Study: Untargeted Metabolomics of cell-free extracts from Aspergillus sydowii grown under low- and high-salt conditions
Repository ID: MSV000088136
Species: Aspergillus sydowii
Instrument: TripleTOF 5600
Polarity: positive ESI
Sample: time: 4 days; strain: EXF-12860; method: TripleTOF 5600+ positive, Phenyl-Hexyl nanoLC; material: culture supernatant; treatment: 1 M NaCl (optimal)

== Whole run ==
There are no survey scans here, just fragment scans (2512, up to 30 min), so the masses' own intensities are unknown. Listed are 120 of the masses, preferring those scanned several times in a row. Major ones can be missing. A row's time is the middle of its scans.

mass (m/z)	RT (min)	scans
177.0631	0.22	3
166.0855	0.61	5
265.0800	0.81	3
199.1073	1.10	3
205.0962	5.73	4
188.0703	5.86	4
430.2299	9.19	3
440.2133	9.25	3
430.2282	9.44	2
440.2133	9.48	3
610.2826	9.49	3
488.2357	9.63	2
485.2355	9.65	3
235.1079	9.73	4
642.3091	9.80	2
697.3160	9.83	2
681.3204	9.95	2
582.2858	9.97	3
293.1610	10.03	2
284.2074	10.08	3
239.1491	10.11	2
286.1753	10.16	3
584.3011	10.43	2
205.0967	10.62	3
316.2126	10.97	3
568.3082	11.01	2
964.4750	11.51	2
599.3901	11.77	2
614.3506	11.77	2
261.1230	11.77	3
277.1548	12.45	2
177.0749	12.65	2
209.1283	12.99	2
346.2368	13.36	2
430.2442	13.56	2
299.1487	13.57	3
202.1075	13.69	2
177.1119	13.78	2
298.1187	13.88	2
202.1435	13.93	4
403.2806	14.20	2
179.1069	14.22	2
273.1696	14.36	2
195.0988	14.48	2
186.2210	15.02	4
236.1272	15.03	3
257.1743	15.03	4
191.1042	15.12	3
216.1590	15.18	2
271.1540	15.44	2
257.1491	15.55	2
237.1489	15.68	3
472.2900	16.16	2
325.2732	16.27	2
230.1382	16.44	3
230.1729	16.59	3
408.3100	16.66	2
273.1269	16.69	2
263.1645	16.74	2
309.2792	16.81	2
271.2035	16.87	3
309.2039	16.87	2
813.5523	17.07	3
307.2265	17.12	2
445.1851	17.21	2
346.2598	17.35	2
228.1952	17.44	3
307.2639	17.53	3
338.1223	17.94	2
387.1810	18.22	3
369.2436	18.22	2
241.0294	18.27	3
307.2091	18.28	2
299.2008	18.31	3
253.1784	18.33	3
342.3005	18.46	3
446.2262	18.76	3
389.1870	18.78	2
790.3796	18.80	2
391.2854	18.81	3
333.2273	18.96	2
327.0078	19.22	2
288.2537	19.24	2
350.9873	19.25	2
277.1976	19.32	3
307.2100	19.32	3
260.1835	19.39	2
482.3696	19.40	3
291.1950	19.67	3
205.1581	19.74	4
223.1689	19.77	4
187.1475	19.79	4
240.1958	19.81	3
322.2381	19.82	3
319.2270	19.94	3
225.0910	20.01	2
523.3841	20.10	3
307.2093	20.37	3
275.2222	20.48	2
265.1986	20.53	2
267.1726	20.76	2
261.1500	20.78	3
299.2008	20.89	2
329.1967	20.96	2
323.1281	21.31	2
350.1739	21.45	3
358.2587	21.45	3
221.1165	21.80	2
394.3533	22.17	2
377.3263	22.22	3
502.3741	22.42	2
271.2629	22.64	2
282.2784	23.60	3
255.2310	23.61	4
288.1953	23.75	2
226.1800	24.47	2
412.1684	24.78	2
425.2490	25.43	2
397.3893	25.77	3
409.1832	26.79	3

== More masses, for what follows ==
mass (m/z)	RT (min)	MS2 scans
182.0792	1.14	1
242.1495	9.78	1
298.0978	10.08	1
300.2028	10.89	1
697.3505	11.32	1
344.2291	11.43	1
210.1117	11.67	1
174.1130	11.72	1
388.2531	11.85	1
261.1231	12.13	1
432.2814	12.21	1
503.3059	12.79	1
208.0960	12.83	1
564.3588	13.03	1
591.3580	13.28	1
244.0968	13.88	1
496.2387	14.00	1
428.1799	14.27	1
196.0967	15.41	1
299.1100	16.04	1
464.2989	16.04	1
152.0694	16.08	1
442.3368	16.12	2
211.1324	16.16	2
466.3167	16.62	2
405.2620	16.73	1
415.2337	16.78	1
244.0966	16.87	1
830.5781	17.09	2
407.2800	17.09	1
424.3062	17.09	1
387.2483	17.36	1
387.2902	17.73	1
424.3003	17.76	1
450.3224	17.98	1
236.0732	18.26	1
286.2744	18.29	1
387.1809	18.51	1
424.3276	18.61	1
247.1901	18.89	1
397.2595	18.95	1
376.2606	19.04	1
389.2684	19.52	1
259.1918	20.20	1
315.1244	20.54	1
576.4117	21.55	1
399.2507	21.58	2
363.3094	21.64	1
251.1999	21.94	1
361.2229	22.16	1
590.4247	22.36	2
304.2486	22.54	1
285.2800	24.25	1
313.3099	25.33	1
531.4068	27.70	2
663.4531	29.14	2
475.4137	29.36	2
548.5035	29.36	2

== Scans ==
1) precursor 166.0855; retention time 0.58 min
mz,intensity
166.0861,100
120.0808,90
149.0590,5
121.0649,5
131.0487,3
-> Assigned product ions: 149.0590 C9H9O2+, 121.0649 C8H9O+, 120.0808 C8H10N+. Phenylalanine, NC(Cc1ccccc1)C(=O)O; C9H11NO2, [M+H]+. No standard was run. Estimated probability 0.93. Class: Carboxylic acids and derivatives.
Possible structures for C9H11NO2 [M+H]+ (probability):
- Phenylalanine, NC(Cc1ccccc1)C(=O)O: 0.93
- none of these: 0.07

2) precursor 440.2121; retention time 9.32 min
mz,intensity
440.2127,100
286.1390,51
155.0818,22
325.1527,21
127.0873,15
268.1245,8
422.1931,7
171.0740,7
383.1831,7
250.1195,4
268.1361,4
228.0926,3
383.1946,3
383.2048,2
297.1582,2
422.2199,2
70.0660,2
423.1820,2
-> Peaks explained: 325.1527 C14H21N4O5+, 268.1245 C7H18N5O6+, 155.0818 C7H11N2O2+, 127.0873 C6H11N2O+. [M+H]+ of C19H29N5O7; a weak lead is NCC(=O)N1CCCC1C(=O)N1CC(O)CC1C(=O)NCC(=O)N1CCCC1C(=O)O or something close to it. Estimated probability 0.68.

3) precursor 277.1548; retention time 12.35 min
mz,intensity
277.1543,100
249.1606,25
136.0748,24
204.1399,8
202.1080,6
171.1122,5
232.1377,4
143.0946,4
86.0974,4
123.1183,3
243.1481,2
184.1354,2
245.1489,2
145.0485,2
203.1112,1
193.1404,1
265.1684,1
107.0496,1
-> Neutral losses: CO to 249.1606. Assigned product ions: 249.1606 C14H21N2O2+, 204.1399 C13H18NO+, 171.1122 C8H15N2O2+, 136.0748 C8H10NO+. [M+H]+ of C15H20N2O3; a weak lead is Cyclo(Tyr-Leu), CC(C)CC1NC(=O)C(Cc2ccc(O)cc2)NC1=O or something close to it. Estimated probability 0.57. Class: Carboxylic acids and derivatives.
Possible structures for C15H20N2O3 [M+H]+ (probability):
- Cyclo(Tyr-Leu), CC(C)CC1NC(=O)C(Cc2ccc(O)cc2)NC1=O: 0.19
- CCC(C)C1NC(=O)C(Cc2ccc(O)cc2)NC1=O: 0.14
- none of these: 0.67

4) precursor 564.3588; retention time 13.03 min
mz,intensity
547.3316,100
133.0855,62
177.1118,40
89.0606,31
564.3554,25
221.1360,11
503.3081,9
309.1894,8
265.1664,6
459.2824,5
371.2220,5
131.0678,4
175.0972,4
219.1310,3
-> [M+NH4]+ of C24H50O13. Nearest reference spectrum dodecaethylene glycol, OCCOCCOCCOCCOCCOCCOCCOCCOCCOCCOCCOCCO; the fit is partial, so an isomer is as likely. Belongs to Organooxygen compounds.

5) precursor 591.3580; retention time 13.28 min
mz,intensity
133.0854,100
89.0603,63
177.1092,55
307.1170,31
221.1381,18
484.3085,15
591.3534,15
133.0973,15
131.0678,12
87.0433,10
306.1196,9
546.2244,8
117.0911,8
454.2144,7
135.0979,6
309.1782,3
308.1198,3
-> Assigned ions: 307.1170 C16H19O6+, 221.1381 C10H21O5+, 133.0854 C6H13O3+, 117.0911 C6H13O2+, 89.0603 C4H9O2+, 87.0433 C4H7O2+. Likely HO-PEG13-OH, OCCOCCOCCOCCOCCOCCOCCOCCOCCOCCOCCOCCOCCO (C26H54O14, [M+H]+). Estimated probability 0.88. Class: Organooxygen compounds.
Possible structures for C26H54O14 [M+H]+ (probability):
- HO-PEG13-OH, OCCOCCOCCOCCOCCOCCOCCOCCOCCOCCOCCOCCOCCO: 0.88
- none of these: 0.12

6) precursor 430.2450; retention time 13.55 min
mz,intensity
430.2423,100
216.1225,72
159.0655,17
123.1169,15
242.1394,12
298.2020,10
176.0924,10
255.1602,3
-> Neutral losses: C5H8O4 to 298.2020. Fragment formulas: 216.1225 C10H18NO4+, 159.0655 C7H11O4+, 123.1169 C9H15+. Likely COC(=O)CCC(=O)OCCN1C(C)(C)CC(OC(=O)CCC(=O)OC)CC1(C)C (C21H35NO8, [M+H]+). Estimated probability 0.76. Class: Carboxylic acids and derivatives.
Possible structures for C21H35NO8 [M+H]+ (probability):
- COC(=O)CCC(=O)OCCN1C(C)(C)CC(OC(=O)CCC(=O)OC)CC1(C)C: 0.76
- none of these: 0.24

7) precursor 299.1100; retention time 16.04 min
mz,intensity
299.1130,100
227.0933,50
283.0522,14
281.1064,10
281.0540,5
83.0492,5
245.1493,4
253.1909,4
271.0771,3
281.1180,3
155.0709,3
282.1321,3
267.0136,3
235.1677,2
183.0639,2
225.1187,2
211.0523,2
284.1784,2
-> Tentatively Triethyl citrate, CCOC(=O)CC(O)(CC(=O)OCC)C(=O)OCC (C12H20O7, [M+Na]+). Another ion of the same compound would help confirm this. Estimated probability 0.63.

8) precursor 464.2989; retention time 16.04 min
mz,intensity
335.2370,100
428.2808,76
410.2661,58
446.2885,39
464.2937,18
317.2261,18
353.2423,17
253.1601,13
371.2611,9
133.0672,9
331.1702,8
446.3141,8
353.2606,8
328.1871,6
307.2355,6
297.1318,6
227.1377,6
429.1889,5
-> Neutral losses: H2O to 446.2885, 2 H2O to 428.2808, 3 H2O to 410.2661. Tentatively 7-oxo-glycodeoxycholate, CC(CCC(=O)NCC(=O)O)C1CCC2C3C(=O)CC4CC(O)CCC4(C)C3CC(O)C12C (C26H41NO6, [M+H]+). Estimated probability 0.55. Class: Steroids and steroid derivatives.
Possible structures for C26H41NO6 [M+H]+ (probability):
- 7-oxo-glycodeoxycholate, CC(CCC(=O)NCC(=O)O)C1CCC2C3C(=O)CC4CC(O)CCC4(C)C3CC(O)C12C: 0.55
- none of these: 0.45

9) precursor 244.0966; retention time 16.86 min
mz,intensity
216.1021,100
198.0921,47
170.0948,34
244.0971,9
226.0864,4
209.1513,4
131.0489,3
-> Neutral losses: CO to 216.1021, CH2O2 to 198.0921, C2H2O3 to 170.0948. Assigned ions: 216.1021 C13H14NO2+, 198.0921 C13H12NO+. Tentatively 2-(2-formylpyrrol-1-yl)-3-phenylpropanoic acid, O=Cc1cccn1C(Cc1ccccc1)C(=O)O (C14H13NO3, [M+H]+). Estimated probability 0.66.
Possible structures for C14H13NO3 [M+H]+ (probability):
- 2-(2-formylpyrrol-1-yl)-3-phenylpropanoic acid, O=Cc1cccn1C(Cc1ccccc1)C(=O)O: 0.66
- O=C(O)C1=CCC2C(Cc3ccccc3)C(=O)N12: 0.04
- none of these: 0.30

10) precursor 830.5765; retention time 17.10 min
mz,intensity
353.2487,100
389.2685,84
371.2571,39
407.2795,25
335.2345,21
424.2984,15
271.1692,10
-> Tentatively 3-alpha-7-beta-12-keto, CC(CCC(=O)O)C1CCC2C3C(O)CC4CC(O)CCC4(C)C3CC(=O)C12C (C24H38O5, [2M+NH4]+). Estimated probability 0.53. Class: Steroids and steroid derivatives. Another ion of the same compound would help confirm this.

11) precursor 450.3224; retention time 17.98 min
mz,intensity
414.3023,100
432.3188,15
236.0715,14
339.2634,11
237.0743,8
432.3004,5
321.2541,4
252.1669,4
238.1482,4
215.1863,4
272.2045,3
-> Neutral losses: 2 H2O to 414.3023. Assigned product ions: 414.3023 C26H40NO3+, 237.0743 C12H13O5+. Tentatively glycodeoxycholic acid, CC(CCC(=O)NCC(=O)O)C1CCC2C3CCC4CC(O)CCC4(C)C3CC(O)C12C (C26H43NO5, [M+H]+). Estimated probability 0.58. Class: Steroids and steroid derivatives.
Possible structures for C26H43NO5 [M+H]+ (probability):
- glycodeoxycholic acid, CC(CCC(=O)NCC(=O)O)C1CCC2C3CCC4CC(O)CCC4(C)C3CC(O)C12C: 0.58
- Glycohyodeoxycholic acid, CC(CCC(=O)NCC(=O)O)C1CCC2C3CC(O)C4CC(O)CCC4(C)C3CCC12C: 0.04
- Glycoursodeoxycholic acid, CC(CCC(=O)NCC(=O)O)C1CCC2C3C(O)CC4CC(O)CCC4(C)C3CCC12C: 0.04
- none of these: 0.34

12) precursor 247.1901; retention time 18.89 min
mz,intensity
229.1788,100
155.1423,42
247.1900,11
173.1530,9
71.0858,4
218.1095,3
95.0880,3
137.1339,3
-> Neutral losses: H2O to 229.1788. Peaks explained: 229.1788 C13H25O3+, 173.1530 C10H21O2+, 155.1423 C10H19O+. A weak lead: MG 10:0, C13H26O4, [M+H]+. Estimated probability 0.69.

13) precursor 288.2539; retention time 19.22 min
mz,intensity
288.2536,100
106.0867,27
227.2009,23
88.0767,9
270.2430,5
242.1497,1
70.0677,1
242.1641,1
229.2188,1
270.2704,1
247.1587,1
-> Fragment formulas: 227.2009 C14H27O2+, 106.0867 C4H12NO2+, 88.0767 C4H10NO+. Putatively Lauryl diethanolamide (C16H33NO3, [M+H]+): N(CCO)(CCO)C(=O)CCCCCCCCCCC Chain, branch and double-bond positions are not determined. Compound class: Lipids and lipid-like molecules / Fatty Acyls.

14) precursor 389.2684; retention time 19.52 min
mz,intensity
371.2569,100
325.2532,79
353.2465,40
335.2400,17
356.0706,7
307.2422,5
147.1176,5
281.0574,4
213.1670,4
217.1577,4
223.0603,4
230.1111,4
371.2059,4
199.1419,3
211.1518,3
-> Neutral losses: H2O to 371.2569, 2 H2O to 353.2465, 3 H2O to 335.2400, CH2O2 + H2O to 325.2532. Assigned ions: 371.2569 C24H35O3+, 353.2465 C24H33O2+, 335.2400 C24H31O+, 325.2532 C23H33O+, 307.2422 C23H31+, 147.1176 C11H15+. Tentatively 3,12-Diketocholanic acid, CC(CCC(=O)O)C1CCC2C3CCC4CC(=O)CCC4(C)C3CC(=O)C12C (C24H36O4, [M+H]+). Estimated probability 0.66. Class: Steroids and steroid derivatives.
Possible structures for C24H36O4 [M+H]+ (probability):
- 3,12-Diketocholanic acid, CC(CCC(=O)O)C1CCC2C3CCC4CC(=O)CCC4(C)C3CC(=O)C12C: 0.66
- 3,7-Diketocholanic acid, CC(CCC(=O)O)C1CCC2C3C(=O)CC4CC(=O)CCC4(C)C3CCC12C: 0.04
- none of these: 0.30

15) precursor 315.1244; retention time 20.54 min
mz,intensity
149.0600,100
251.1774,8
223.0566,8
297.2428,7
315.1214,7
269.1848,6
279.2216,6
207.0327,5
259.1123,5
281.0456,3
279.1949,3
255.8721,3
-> Likely Diethylene glycol dibenzoate, O=C(OCCOCCOC(=O)c1ccccc1)c1ccccc1 (C18H18O5, [M+H]+). This scan alone may not settle the call. Estimated probability 0.77.
Possible structures for C18H18O5 [M+H]+ (probability):
- Diethylene glycol dibenzoate, O=C(OCCOCCOC(=O)c1ccccc1)c1ccccc1: 0.77
- none of these: 0.23

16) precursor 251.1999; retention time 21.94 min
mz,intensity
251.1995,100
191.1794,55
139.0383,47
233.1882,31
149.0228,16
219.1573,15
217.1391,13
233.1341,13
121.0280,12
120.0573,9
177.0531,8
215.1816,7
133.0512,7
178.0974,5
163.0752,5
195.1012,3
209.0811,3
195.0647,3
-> Neutral losses: H2O to 233.1882, C2H4O2 to 191.1794. Peaks explained: 233.1882 C16H25O+, 215.1816 C16H23+, 191.1794 C14H23+. Tentatively Sclareolide, CC1(C)CCCC2(C)C1CCC1(C)OC(=O)CC12 (C16H26O2, [M+H]+).

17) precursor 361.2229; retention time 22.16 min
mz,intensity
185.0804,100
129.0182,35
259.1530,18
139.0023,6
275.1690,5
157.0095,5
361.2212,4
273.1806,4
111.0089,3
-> Assigned ions: 185.0804 C9H13O4+, 129.0182 C5H5O4+. Tributyl citrate, C18H32O7, [M+H]+, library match (level 2). SMILES CCCCOC(=O)CC(O)(CC(=O)OCCCC)C(=O)OCCCC. Belongs to Carboxylic acids and derivatives.

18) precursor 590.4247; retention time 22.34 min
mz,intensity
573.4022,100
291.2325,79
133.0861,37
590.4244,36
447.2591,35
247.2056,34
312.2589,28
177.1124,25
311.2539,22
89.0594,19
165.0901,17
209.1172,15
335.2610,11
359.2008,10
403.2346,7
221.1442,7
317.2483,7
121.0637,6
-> Neutral losses: NH3 to 573.4022. Assigned product ions: 573.4022 C31H57O9+, 447.2591 C22H39O9+, 291.2325 C19H31O2+, 247.2056 C17H27O+, 209.1172 C12H17O3+, 165.0901 C10H13O2+. [M+NH4]+ of C31H56O9; a weak lead is CCCCCCCCCc1ccc(OCCOCCOCCOCCOCCOCCOCCOCCO)cc1 or something close to it. Estimated probability 0.52.
Possible structures for C31H56O9 [M+NH4]+ (probability):
- CCCCCCCCCc1ccc(OCCOCCOCCOCCOCCOCCOCCOCCO)cc1: 0.43
- CCCCCCC(C)(C)c1ccc(OCCOCCOCCOCCOCCOCCOCCOCCO)cc1: 0.11
- CCCCC(CCCC)c1ccc(OCCOCCOCCOCCOCCOCCOCCOCCO)cc1: 0.04
- CCC(C)CCC(CC)c1ccc(OCCOCCOCCOCCOCCOCCOCCOCCO)cc1: 0.04
- none of these: 0.38

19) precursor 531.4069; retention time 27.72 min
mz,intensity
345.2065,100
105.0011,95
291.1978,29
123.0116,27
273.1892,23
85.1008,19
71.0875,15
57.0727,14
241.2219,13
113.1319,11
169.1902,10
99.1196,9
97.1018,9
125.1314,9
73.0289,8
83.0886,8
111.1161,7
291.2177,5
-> Fragments: 345.2065 C18H33O4S+, 273.1892 C15H29O2S+, 123.0116 C3H7O3S+, 105.0011 C3H5O2S+. C30H58O5S, [M+H]+: CCCCCCCCCCCCOC(=O)CCSCCC(=O)OCCCCCCC(O)CCCCC or an isomer (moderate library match). Chain, branch and double-bond positions are not determined. Class: Carboxylic acids and derivatives.

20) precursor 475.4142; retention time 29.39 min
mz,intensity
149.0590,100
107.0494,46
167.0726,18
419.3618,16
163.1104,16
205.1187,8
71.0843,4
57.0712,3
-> Assigned product ions: 163.1104 C11H15O+, 149.0590 C9H9O2+, 107.0494 C7H7O+. [M+H]+ of C31H54O3; a weak lead is octadecyl 3-(3-tert-butyl-4-hydroxyphenyl)propanoate, CCCCCCCCCCCCCCCCCCOC(=O)CCc1ccc(O)c(C(C)(C)C)c1 or something close to it. Estimated probability 0.52. Class: Fatty Acyls.
Possible structures for C31H54O3 [M+H]+ (probability):
- octadecyl 3-(3-tert-butyl-4-hydroxyphenyl)propanoate, CCCCCCCCCCCCCCCCCCOC(=O)CCc1ccc(O)c(C(C)(C)C)c1: 0.41
- tetradecyl 3-(3,5-ditert-butyl-4-hydroxyphenyl)propanoate, CCCCCCCCCCCCCCOC(=O)CCc1cc(C(C)(C)C)c(O)c(C(C)(C)C)c1: 0.04
- none of these: 0.55

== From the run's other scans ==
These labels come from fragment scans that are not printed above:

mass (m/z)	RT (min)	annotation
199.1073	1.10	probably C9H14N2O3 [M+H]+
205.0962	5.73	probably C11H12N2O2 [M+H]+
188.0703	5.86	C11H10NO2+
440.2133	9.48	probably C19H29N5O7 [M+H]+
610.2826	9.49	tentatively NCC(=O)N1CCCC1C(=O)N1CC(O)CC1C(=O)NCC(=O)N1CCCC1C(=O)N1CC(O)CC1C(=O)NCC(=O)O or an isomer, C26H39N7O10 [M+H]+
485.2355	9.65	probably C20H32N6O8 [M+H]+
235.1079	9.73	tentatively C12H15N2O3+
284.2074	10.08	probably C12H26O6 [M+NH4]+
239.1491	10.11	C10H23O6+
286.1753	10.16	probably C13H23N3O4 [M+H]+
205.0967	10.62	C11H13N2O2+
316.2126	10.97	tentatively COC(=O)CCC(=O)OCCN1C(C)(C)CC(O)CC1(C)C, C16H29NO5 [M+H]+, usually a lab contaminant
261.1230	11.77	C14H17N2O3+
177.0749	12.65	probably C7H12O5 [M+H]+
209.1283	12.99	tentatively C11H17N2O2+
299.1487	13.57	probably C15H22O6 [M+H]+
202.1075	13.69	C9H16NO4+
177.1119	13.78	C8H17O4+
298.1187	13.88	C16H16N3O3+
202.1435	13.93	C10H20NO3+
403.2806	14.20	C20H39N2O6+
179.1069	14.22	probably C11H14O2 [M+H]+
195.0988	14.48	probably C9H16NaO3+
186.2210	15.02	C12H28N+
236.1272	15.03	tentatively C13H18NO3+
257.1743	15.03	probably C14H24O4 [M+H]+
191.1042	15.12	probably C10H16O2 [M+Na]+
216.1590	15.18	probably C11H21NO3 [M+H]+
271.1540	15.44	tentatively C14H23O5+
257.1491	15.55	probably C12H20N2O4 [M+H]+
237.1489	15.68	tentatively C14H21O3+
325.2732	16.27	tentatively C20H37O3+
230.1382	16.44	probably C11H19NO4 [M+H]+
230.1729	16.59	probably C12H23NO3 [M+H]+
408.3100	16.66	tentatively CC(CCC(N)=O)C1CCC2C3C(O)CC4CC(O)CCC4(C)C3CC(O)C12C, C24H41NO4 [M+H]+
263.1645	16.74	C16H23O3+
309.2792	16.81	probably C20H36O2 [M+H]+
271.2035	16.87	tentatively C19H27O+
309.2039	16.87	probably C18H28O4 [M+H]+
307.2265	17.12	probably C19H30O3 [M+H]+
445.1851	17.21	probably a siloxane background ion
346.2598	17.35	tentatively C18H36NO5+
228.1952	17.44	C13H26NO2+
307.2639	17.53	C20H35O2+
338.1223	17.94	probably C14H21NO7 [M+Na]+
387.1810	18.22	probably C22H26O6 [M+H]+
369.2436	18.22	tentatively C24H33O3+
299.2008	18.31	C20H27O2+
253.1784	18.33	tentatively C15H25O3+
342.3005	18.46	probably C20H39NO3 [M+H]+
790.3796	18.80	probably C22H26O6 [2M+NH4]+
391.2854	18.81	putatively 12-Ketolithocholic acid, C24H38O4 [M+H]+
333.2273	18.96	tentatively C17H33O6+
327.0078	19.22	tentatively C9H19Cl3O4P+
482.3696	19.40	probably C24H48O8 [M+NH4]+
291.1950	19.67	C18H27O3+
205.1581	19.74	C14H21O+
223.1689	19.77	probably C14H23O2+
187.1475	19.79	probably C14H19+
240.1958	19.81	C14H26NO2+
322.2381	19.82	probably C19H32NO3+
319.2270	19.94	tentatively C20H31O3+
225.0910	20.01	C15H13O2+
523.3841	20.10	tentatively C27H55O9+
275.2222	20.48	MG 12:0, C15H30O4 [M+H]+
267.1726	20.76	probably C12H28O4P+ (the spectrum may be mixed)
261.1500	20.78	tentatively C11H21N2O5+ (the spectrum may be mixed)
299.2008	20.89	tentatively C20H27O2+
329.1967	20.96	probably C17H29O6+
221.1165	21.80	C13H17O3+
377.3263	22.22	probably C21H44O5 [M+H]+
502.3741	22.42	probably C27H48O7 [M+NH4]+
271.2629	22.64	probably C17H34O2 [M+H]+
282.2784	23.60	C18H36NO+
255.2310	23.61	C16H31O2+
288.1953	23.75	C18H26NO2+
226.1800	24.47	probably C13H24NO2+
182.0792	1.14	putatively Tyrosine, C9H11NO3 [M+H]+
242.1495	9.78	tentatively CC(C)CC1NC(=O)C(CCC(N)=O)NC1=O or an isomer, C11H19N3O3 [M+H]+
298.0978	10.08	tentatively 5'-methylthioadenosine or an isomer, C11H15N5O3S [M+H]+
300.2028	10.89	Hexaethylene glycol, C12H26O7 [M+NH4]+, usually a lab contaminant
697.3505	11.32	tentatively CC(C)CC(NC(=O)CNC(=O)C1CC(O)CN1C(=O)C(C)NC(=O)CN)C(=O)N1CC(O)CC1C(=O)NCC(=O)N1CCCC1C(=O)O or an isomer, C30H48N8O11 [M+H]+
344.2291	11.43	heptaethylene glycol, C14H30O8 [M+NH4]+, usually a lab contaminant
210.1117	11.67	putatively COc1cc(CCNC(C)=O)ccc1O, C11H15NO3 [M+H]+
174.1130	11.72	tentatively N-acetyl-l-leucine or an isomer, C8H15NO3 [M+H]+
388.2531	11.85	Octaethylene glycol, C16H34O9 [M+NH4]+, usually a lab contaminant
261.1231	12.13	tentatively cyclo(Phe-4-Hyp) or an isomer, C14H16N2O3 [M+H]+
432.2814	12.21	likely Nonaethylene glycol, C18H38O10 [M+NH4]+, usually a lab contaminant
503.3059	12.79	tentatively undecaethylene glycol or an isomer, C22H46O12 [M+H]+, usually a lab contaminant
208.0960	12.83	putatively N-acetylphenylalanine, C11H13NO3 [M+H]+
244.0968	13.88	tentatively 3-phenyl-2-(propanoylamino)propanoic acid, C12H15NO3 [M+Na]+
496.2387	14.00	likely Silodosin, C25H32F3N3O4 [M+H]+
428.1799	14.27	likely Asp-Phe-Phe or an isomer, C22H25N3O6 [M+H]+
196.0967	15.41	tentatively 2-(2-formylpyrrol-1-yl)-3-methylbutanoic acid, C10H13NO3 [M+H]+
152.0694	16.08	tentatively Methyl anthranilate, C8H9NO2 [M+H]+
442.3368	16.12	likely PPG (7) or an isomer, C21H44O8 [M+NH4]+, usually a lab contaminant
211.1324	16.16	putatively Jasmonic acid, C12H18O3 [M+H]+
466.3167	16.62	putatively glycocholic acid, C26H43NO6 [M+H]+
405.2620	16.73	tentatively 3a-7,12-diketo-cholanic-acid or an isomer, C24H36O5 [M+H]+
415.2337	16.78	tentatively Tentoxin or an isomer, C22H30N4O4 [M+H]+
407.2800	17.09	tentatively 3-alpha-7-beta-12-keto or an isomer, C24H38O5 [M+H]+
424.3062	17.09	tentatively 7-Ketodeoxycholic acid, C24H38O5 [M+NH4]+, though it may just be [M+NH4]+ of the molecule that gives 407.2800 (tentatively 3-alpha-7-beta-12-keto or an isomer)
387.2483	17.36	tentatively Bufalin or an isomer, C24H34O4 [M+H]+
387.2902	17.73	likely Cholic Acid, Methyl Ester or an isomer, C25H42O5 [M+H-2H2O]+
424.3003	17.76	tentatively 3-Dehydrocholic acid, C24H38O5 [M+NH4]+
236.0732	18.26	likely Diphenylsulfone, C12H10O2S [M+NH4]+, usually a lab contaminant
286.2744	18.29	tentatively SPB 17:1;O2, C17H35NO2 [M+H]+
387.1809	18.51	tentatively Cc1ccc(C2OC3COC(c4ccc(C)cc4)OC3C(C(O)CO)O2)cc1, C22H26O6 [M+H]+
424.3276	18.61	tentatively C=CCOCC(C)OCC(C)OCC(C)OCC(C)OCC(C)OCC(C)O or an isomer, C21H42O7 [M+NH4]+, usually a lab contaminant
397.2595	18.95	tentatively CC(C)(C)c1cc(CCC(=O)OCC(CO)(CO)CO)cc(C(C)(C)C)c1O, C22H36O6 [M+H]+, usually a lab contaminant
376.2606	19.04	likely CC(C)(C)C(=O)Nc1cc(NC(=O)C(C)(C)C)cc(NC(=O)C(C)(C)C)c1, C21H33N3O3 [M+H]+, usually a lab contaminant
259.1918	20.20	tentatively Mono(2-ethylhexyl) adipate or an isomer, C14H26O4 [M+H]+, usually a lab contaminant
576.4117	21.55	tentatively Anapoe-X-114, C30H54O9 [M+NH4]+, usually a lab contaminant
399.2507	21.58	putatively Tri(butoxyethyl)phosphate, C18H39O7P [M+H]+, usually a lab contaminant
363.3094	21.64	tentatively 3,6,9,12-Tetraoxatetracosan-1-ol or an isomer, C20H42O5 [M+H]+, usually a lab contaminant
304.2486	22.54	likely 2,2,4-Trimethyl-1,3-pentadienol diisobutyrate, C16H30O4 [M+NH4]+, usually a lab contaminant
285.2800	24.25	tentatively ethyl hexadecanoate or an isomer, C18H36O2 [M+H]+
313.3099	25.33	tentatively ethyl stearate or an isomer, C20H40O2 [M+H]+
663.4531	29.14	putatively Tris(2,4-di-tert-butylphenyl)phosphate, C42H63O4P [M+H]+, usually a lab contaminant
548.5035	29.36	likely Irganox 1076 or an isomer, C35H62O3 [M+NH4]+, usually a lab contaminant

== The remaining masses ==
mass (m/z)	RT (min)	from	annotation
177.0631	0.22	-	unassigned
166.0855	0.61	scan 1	Phenylalanine, C9H11NO2 [M+H]+
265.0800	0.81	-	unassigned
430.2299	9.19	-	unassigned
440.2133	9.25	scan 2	tentatively NCC(=O)N1CCCC1C(=O)N1CC(O)CC1C(=O)NCC(=O)N1CCCC1C(=O)O or an isomer, C19H29N5O7 [M+H]+
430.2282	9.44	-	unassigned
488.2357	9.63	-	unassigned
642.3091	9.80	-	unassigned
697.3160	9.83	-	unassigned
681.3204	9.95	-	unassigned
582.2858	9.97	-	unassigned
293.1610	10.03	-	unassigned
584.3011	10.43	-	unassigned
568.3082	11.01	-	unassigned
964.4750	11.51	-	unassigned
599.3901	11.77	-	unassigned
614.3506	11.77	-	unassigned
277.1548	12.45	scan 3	tentatively Cyclo(Tyr-Leu) or an isomer, C15H20N2O3 [M+H]+
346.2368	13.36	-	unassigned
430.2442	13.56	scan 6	likely COC(=O)CCC(=O)OCCN1C(C)(C)CC(OC(=O)CCC(=O)OC)CC1(C)C, C21H35NO8 [M+H]+, usually a lab contaminant
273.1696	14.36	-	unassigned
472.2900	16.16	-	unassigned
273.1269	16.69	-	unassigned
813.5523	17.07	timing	probably [2M+H]+ of the molecule that gives 407.2800 (tentatively 3-alpha-7-beta-12-keto or an isomer)
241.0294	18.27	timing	probably [M+Na]+ of the molecule that gives 236.0732 (likely Diphenylsulfone), usually a lab contaminant
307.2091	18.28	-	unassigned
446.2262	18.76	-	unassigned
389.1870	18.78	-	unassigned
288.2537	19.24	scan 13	putatively Lauryl diethanolamide or an isomer, C16H33NO3 [M+H]+, usually a lab contaminant
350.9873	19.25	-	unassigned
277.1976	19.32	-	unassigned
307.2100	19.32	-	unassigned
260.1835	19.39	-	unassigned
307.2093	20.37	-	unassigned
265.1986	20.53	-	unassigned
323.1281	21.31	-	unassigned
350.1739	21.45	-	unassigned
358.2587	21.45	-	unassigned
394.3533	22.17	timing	probably [M+NH4]+ of the molecule that gives 377.3263 (C21H44O5)
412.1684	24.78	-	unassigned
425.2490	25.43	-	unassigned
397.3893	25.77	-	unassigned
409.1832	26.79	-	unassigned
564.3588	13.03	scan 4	tentatively dodecaethylene glycol or an isomer, C24H50O13 [M+NH4]+, usually a lab contaminant
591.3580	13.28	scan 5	likely HO-PEG13-OH, C26H54O14 [M+H]+, usually a lab contaminant
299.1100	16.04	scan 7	tentatively Triethyl citrate, C12H20O7 [M+Na]+, usually a lab contaminant
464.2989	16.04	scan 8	tentatively 7-oxo-glycodeoxycholate, C26H41NO6 [M+H]+
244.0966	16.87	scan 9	tentatively 2-(2-formylpyrrol-1-yl)-3-phenylpropanoic acid, C14H13NO3 [M+H]+
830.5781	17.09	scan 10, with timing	probably [2M+NH4]+ of the molecule that gives 407.2800 (tentatively 3-alpha-7-beta-12-keto or an isomer)
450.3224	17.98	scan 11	tentatively glycodeoxycholic acid, C26H43NO5 [M+H]+
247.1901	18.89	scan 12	tentatively MG 10:0, C13H26O4 [M+H]+
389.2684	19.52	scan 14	tentatively 3,12-Diketocholanic acid, C24H36O4 [M+H]+
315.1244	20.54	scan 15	likely Diethylene glycol dibenzoate, C18H18O5 [M+H]+, usually a lab contaminant
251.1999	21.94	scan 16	tentatively Sclareolide, C16H26O2 [M+H]+
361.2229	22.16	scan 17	putatively Tributyl citrate, C18H32O7 [M+H]+, usually a lab contaminant
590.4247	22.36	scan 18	tentatively CCCCCCCCCc1ccc(OCCOCCOCCOCCOCCOCCOCCOCCO)cc1 or an isomer, C31H56O9 [M+NH4]+, usually a lab contaminant
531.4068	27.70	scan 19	tentatively CCCCCCCCCCCCOC(=O)CCSCCC(=O)OCCCCCCC(O)CCCCC or an isomer, C30H58O5S [M+H]+, usually a lab contaminant
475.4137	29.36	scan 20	tentatively octadecyl 3-(3-tert-butyl-4-hydroxyphenyl)propanoate or an isomer, C31H54O3 [M+H]+, usually a lab contaminant

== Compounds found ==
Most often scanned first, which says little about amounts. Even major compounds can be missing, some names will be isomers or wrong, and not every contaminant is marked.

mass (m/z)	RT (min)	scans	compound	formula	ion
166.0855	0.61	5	Phenylalanine	C9H11NO2	[M+H]+
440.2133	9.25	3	tentatively NCC(=O)N1CCCC1C(=O)N1CC(O)CC1C(=O)NCC(=O)N1CCCC1C(=O)O or an isomer	C19H29N5O7	[M+H]+
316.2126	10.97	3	tentatively COC(=O)CCC(=O)OCCN1C(C)(C)CC(O)CC1(C)C, usually a lab contaminant	C16H29NO5	[M+H]+
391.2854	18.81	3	putatively 12-Ketolithocholic acid	C24H38O4	[M+H]+
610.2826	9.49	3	tentatively NCC(=O)N1CCCC1C(=O)N1CC(O)CC1C(=O)NCC(=O)N1CCCC1C(=O)N1CC(O)CC1C(=O)NCC(=O)O or an isomer	C26H39N7O10	[M+H]+
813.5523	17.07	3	tentatively 3-alpha-7-beta-12-keto or an isomer	C24H38O5	probably [2M+H]+
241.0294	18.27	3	likely Diphenylsulfone, usually a lab contaminant	C12H10O2S	probably [M+Na]+
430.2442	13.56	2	likely COC(=O)CCC(=O)OCCN1C(C)(C)CC(OC(=O)CCC(=O)OC)CC1(C)C, usually a lab contaminant	C21H35NO8	[M+H]+
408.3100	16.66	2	tentatively CC(CCC(N)=O)C1CCC2C3C(O)CC4CC(O)CCC4(C)C3CC(O)C12C	C24H41NO4	[M+H]+
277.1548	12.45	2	tentatively Cyclo(Tyr-Leu) or an isomer	C15H20N2O3	[M+H]+
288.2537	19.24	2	putatively Lauryl diethanolamide or an isomer, usually a lab contaminant	C16H33NO3	[M+H]+
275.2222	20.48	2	MG 12:0	C15H30O4	[M+H]+
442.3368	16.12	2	likely PPG (7) or an isomer, usually a lab contaminant	C21H44O8	[M+NH4]+
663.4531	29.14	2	putatively Tris(2,4-di-tert-butylphenyl)phosphate, usually a lab contaminant	C42H63O4P	[M+H]+
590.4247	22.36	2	tentatively CCCCCCCCCc1ccc(OCCOCCOCCOCCOCCOCCOCCOCCO)cc1 or an isomer, usually a lab contaminant	C31H56O9	[M+NH4]+
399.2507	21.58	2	putatively Tri(butoxyethyl)phosphate, usually a lab contaminant	C18H39O7P	[M+H]+
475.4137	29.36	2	tentatively octadecyl 3-(3-tert-butyl-4-hydroxyphenyl)propanoate or an isomer, usually a lab contaminant	C31H54O3	[M+H]+
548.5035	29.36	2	likely Irganox 1076 or an isomer, usually a lab contaminant	C35H62O3	[M+NH4]+
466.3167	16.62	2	putatively glycocholic acid	C26H43NO6	[M+H]+
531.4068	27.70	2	tentatively CCCCCCCCCCCCOC(=O)CCSCCC(=O)OCCCCCCC(O)CCCCC or an isomer, usually a lab contaminant	C30H58O5S	[M+H]+
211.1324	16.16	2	putatively Jasmonic acid	C12H18O3	[M+H]+
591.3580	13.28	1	likely HO-PEG13-OH, usually a lab contaminant	C26H54O14	[M+H]+
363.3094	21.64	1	tentatively 3,6,9,12-Tetraoxatetracosan-1-ol or an isomer, usually a lab contaminant	C20H42O5	[M+H]+
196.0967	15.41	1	tentatively 2-(2-formylpyrrol-1-yl)-3-methylbutanoic acid	C10H13NO3	[M+H]+
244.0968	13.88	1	tentatively 3-phenyl-2-(propanoylamino)propanoic acid	C12H15NO3	[M+Na]+
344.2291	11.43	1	heptaethylene glycol, usually a lab contaminant	C14H30O8	[M+NH4]+
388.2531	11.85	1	Octaethylene glycol, usually a lab contaminant	C16H34O9	[M+NH4]+
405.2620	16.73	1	tentatively 3a-7,12-diketo-cholanic-acid or an isomer	C24H36O5	[M+H]+
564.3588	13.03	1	tentatively dodecaethylene glycol or an isomer, usually a lab contaminant	C24H50O13	[M+NH4]+
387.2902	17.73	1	likely Cholic Acid, Methyl Ester or an isomer	C25H42O5	[M+H-2H2O]+
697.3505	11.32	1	tentatively CC(C)CC(NC(=O)CNC(=O)C1CC(O)CN1C(=O)C(C)NC(=O)CN)C(=O)N1CC(O)CC1C(=O)NCC(=O)N1CCCC1C(=O)O or an isomer	C30H48N8O11	[M+H]+
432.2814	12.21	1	likely Nonaethylene glycol, usually a lab contaminant	C18H38O10	[M+NH4]+
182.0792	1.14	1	putatively Tyrosine	C9H11NO3	[M+H]+
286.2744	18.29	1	tentatively SPB 17:1;O2	C17H35NO2	[M+H]+
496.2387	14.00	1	likely Silodosin	C25H32F3N3O4	[M+H]+
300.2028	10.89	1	Hexaethylene glycol, usually a lab contaminant	C12H26O7	[M+NH4]+
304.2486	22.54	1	likely 2,2,4-Trimethyl-1,3-pentadienol diisobutyrate, usually a lab contaminant	C16H30O4	[M+NH4]+
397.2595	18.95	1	tentatively CC(C)(C)c1cc(CCC(=O)OCC(CO)(CO)CO)cc(C(C)(C)C)c1O, usually a lab contaminant	C22H36O6	[M+H]+
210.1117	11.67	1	putatively COc1cc(CCNC(C)=O)ccc1O	C11H15NO3	[M+H]+
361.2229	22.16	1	putatively Tributyl citrate, usually a lab contaminant	C18H32O7	[M+H]+
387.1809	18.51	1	tentatively Cc1ccc(C2OC3COC(c4ccc(C)cc4)OC3C(C(O)CO)O2)cc1	C22H26O6	[M+H]+
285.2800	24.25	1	tentatively ethyl hexadecanoate or an isomer	C18H36O2	[M+H]+
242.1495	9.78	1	tentatively CC(C)CC1NC(=O)C(CCC(N)=O)NC1=O or an isomer	C11H19N3O3	[M+H]+
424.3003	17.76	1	tentatively 3-Dehydrocholic acid	C24H38O5	[M+NH4]+
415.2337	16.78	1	tentatively Tentoxin or an isomer	C22H30N4O4	[M+H]+
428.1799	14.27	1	likely Asp-Phe-Phe or an isomer	C22H25N3O6	[M+H]+
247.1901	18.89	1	tentatively MG 10:0	C13H26O4	[M+H]+
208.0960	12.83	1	putatively N-acetylphenylalanine	C11H13NO3	[M+H]+
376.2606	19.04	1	likely CC(C)(C)C(=O)Nc1cc(NC(=O)C(C)(C)C)cc(NC(=O)C(C)(C)C)c1, usually a lab contaminant	C21H33N3O3	[M+H]+
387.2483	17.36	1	tentatively Bufalin or an isomer	C24H34O4	[M+H]+
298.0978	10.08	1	tentatively 5'-methylthioadenosine or an isomer	C11H15N5O3S	[M+H]+
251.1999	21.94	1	tentatively Sclareolide	C16H26O2	[M+H]+
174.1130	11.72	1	tentatively N-acetyl-l-leucine or an isomer	C8H15NO3	[M+H]+
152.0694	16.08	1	tentatively Methyl anthranilate	C8H9NO2	[M+H]+
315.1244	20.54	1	likely Diethylene glycol dibenzoate, usually a lab contaminant	C18H18O5	[M+H]+
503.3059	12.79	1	tentatively undecaethylene glycol or an isomer, usually a lab contaminant	C22H46O12	[M+H]+
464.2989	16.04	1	tentatively 7-oxo-glycodeoxycholate	C26H41NO6	[M+H]+
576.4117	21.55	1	tentatively Anapoe-X-114, usually a lab contaminant	C30H54O9	[M+NH4]+
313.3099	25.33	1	tentatively ethyl stearate or an isomer	C20H40O2	[M+H]+
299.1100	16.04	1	tentatively Triethyl citrate, usually a lab contaminant	C12H20O7	[M+Na]+
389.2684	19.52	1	tentatively 3,12-Diketocholanic acid	C24H36O4	[M+H]+
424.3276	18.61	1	tentatively C=CCOCC(C)OCC(C)OCC(C)OCC(C)OCC(C)OCC(C)O or an isomer, usually a lab contaminant	C21H42O7	[M+NH4]+
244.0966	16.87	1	tentatively 2-(2-formylpyrrol-1-yl)-3-phenylpropanoic acid	C14H13NO3	[M+H]+
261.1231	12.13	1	tentatively cyclo(Phe-4-Hyp) or an isomer	C14H16N2O3	[M+H]+
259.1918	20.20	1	tentatively Mono(2-ethylhexyl) adipate or an isomer, usually a lab contaminant	C14H26O4	[M+H]+
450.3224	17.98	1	tentatively glycodeoxycholic acid	C26H43NO5	[M+H]+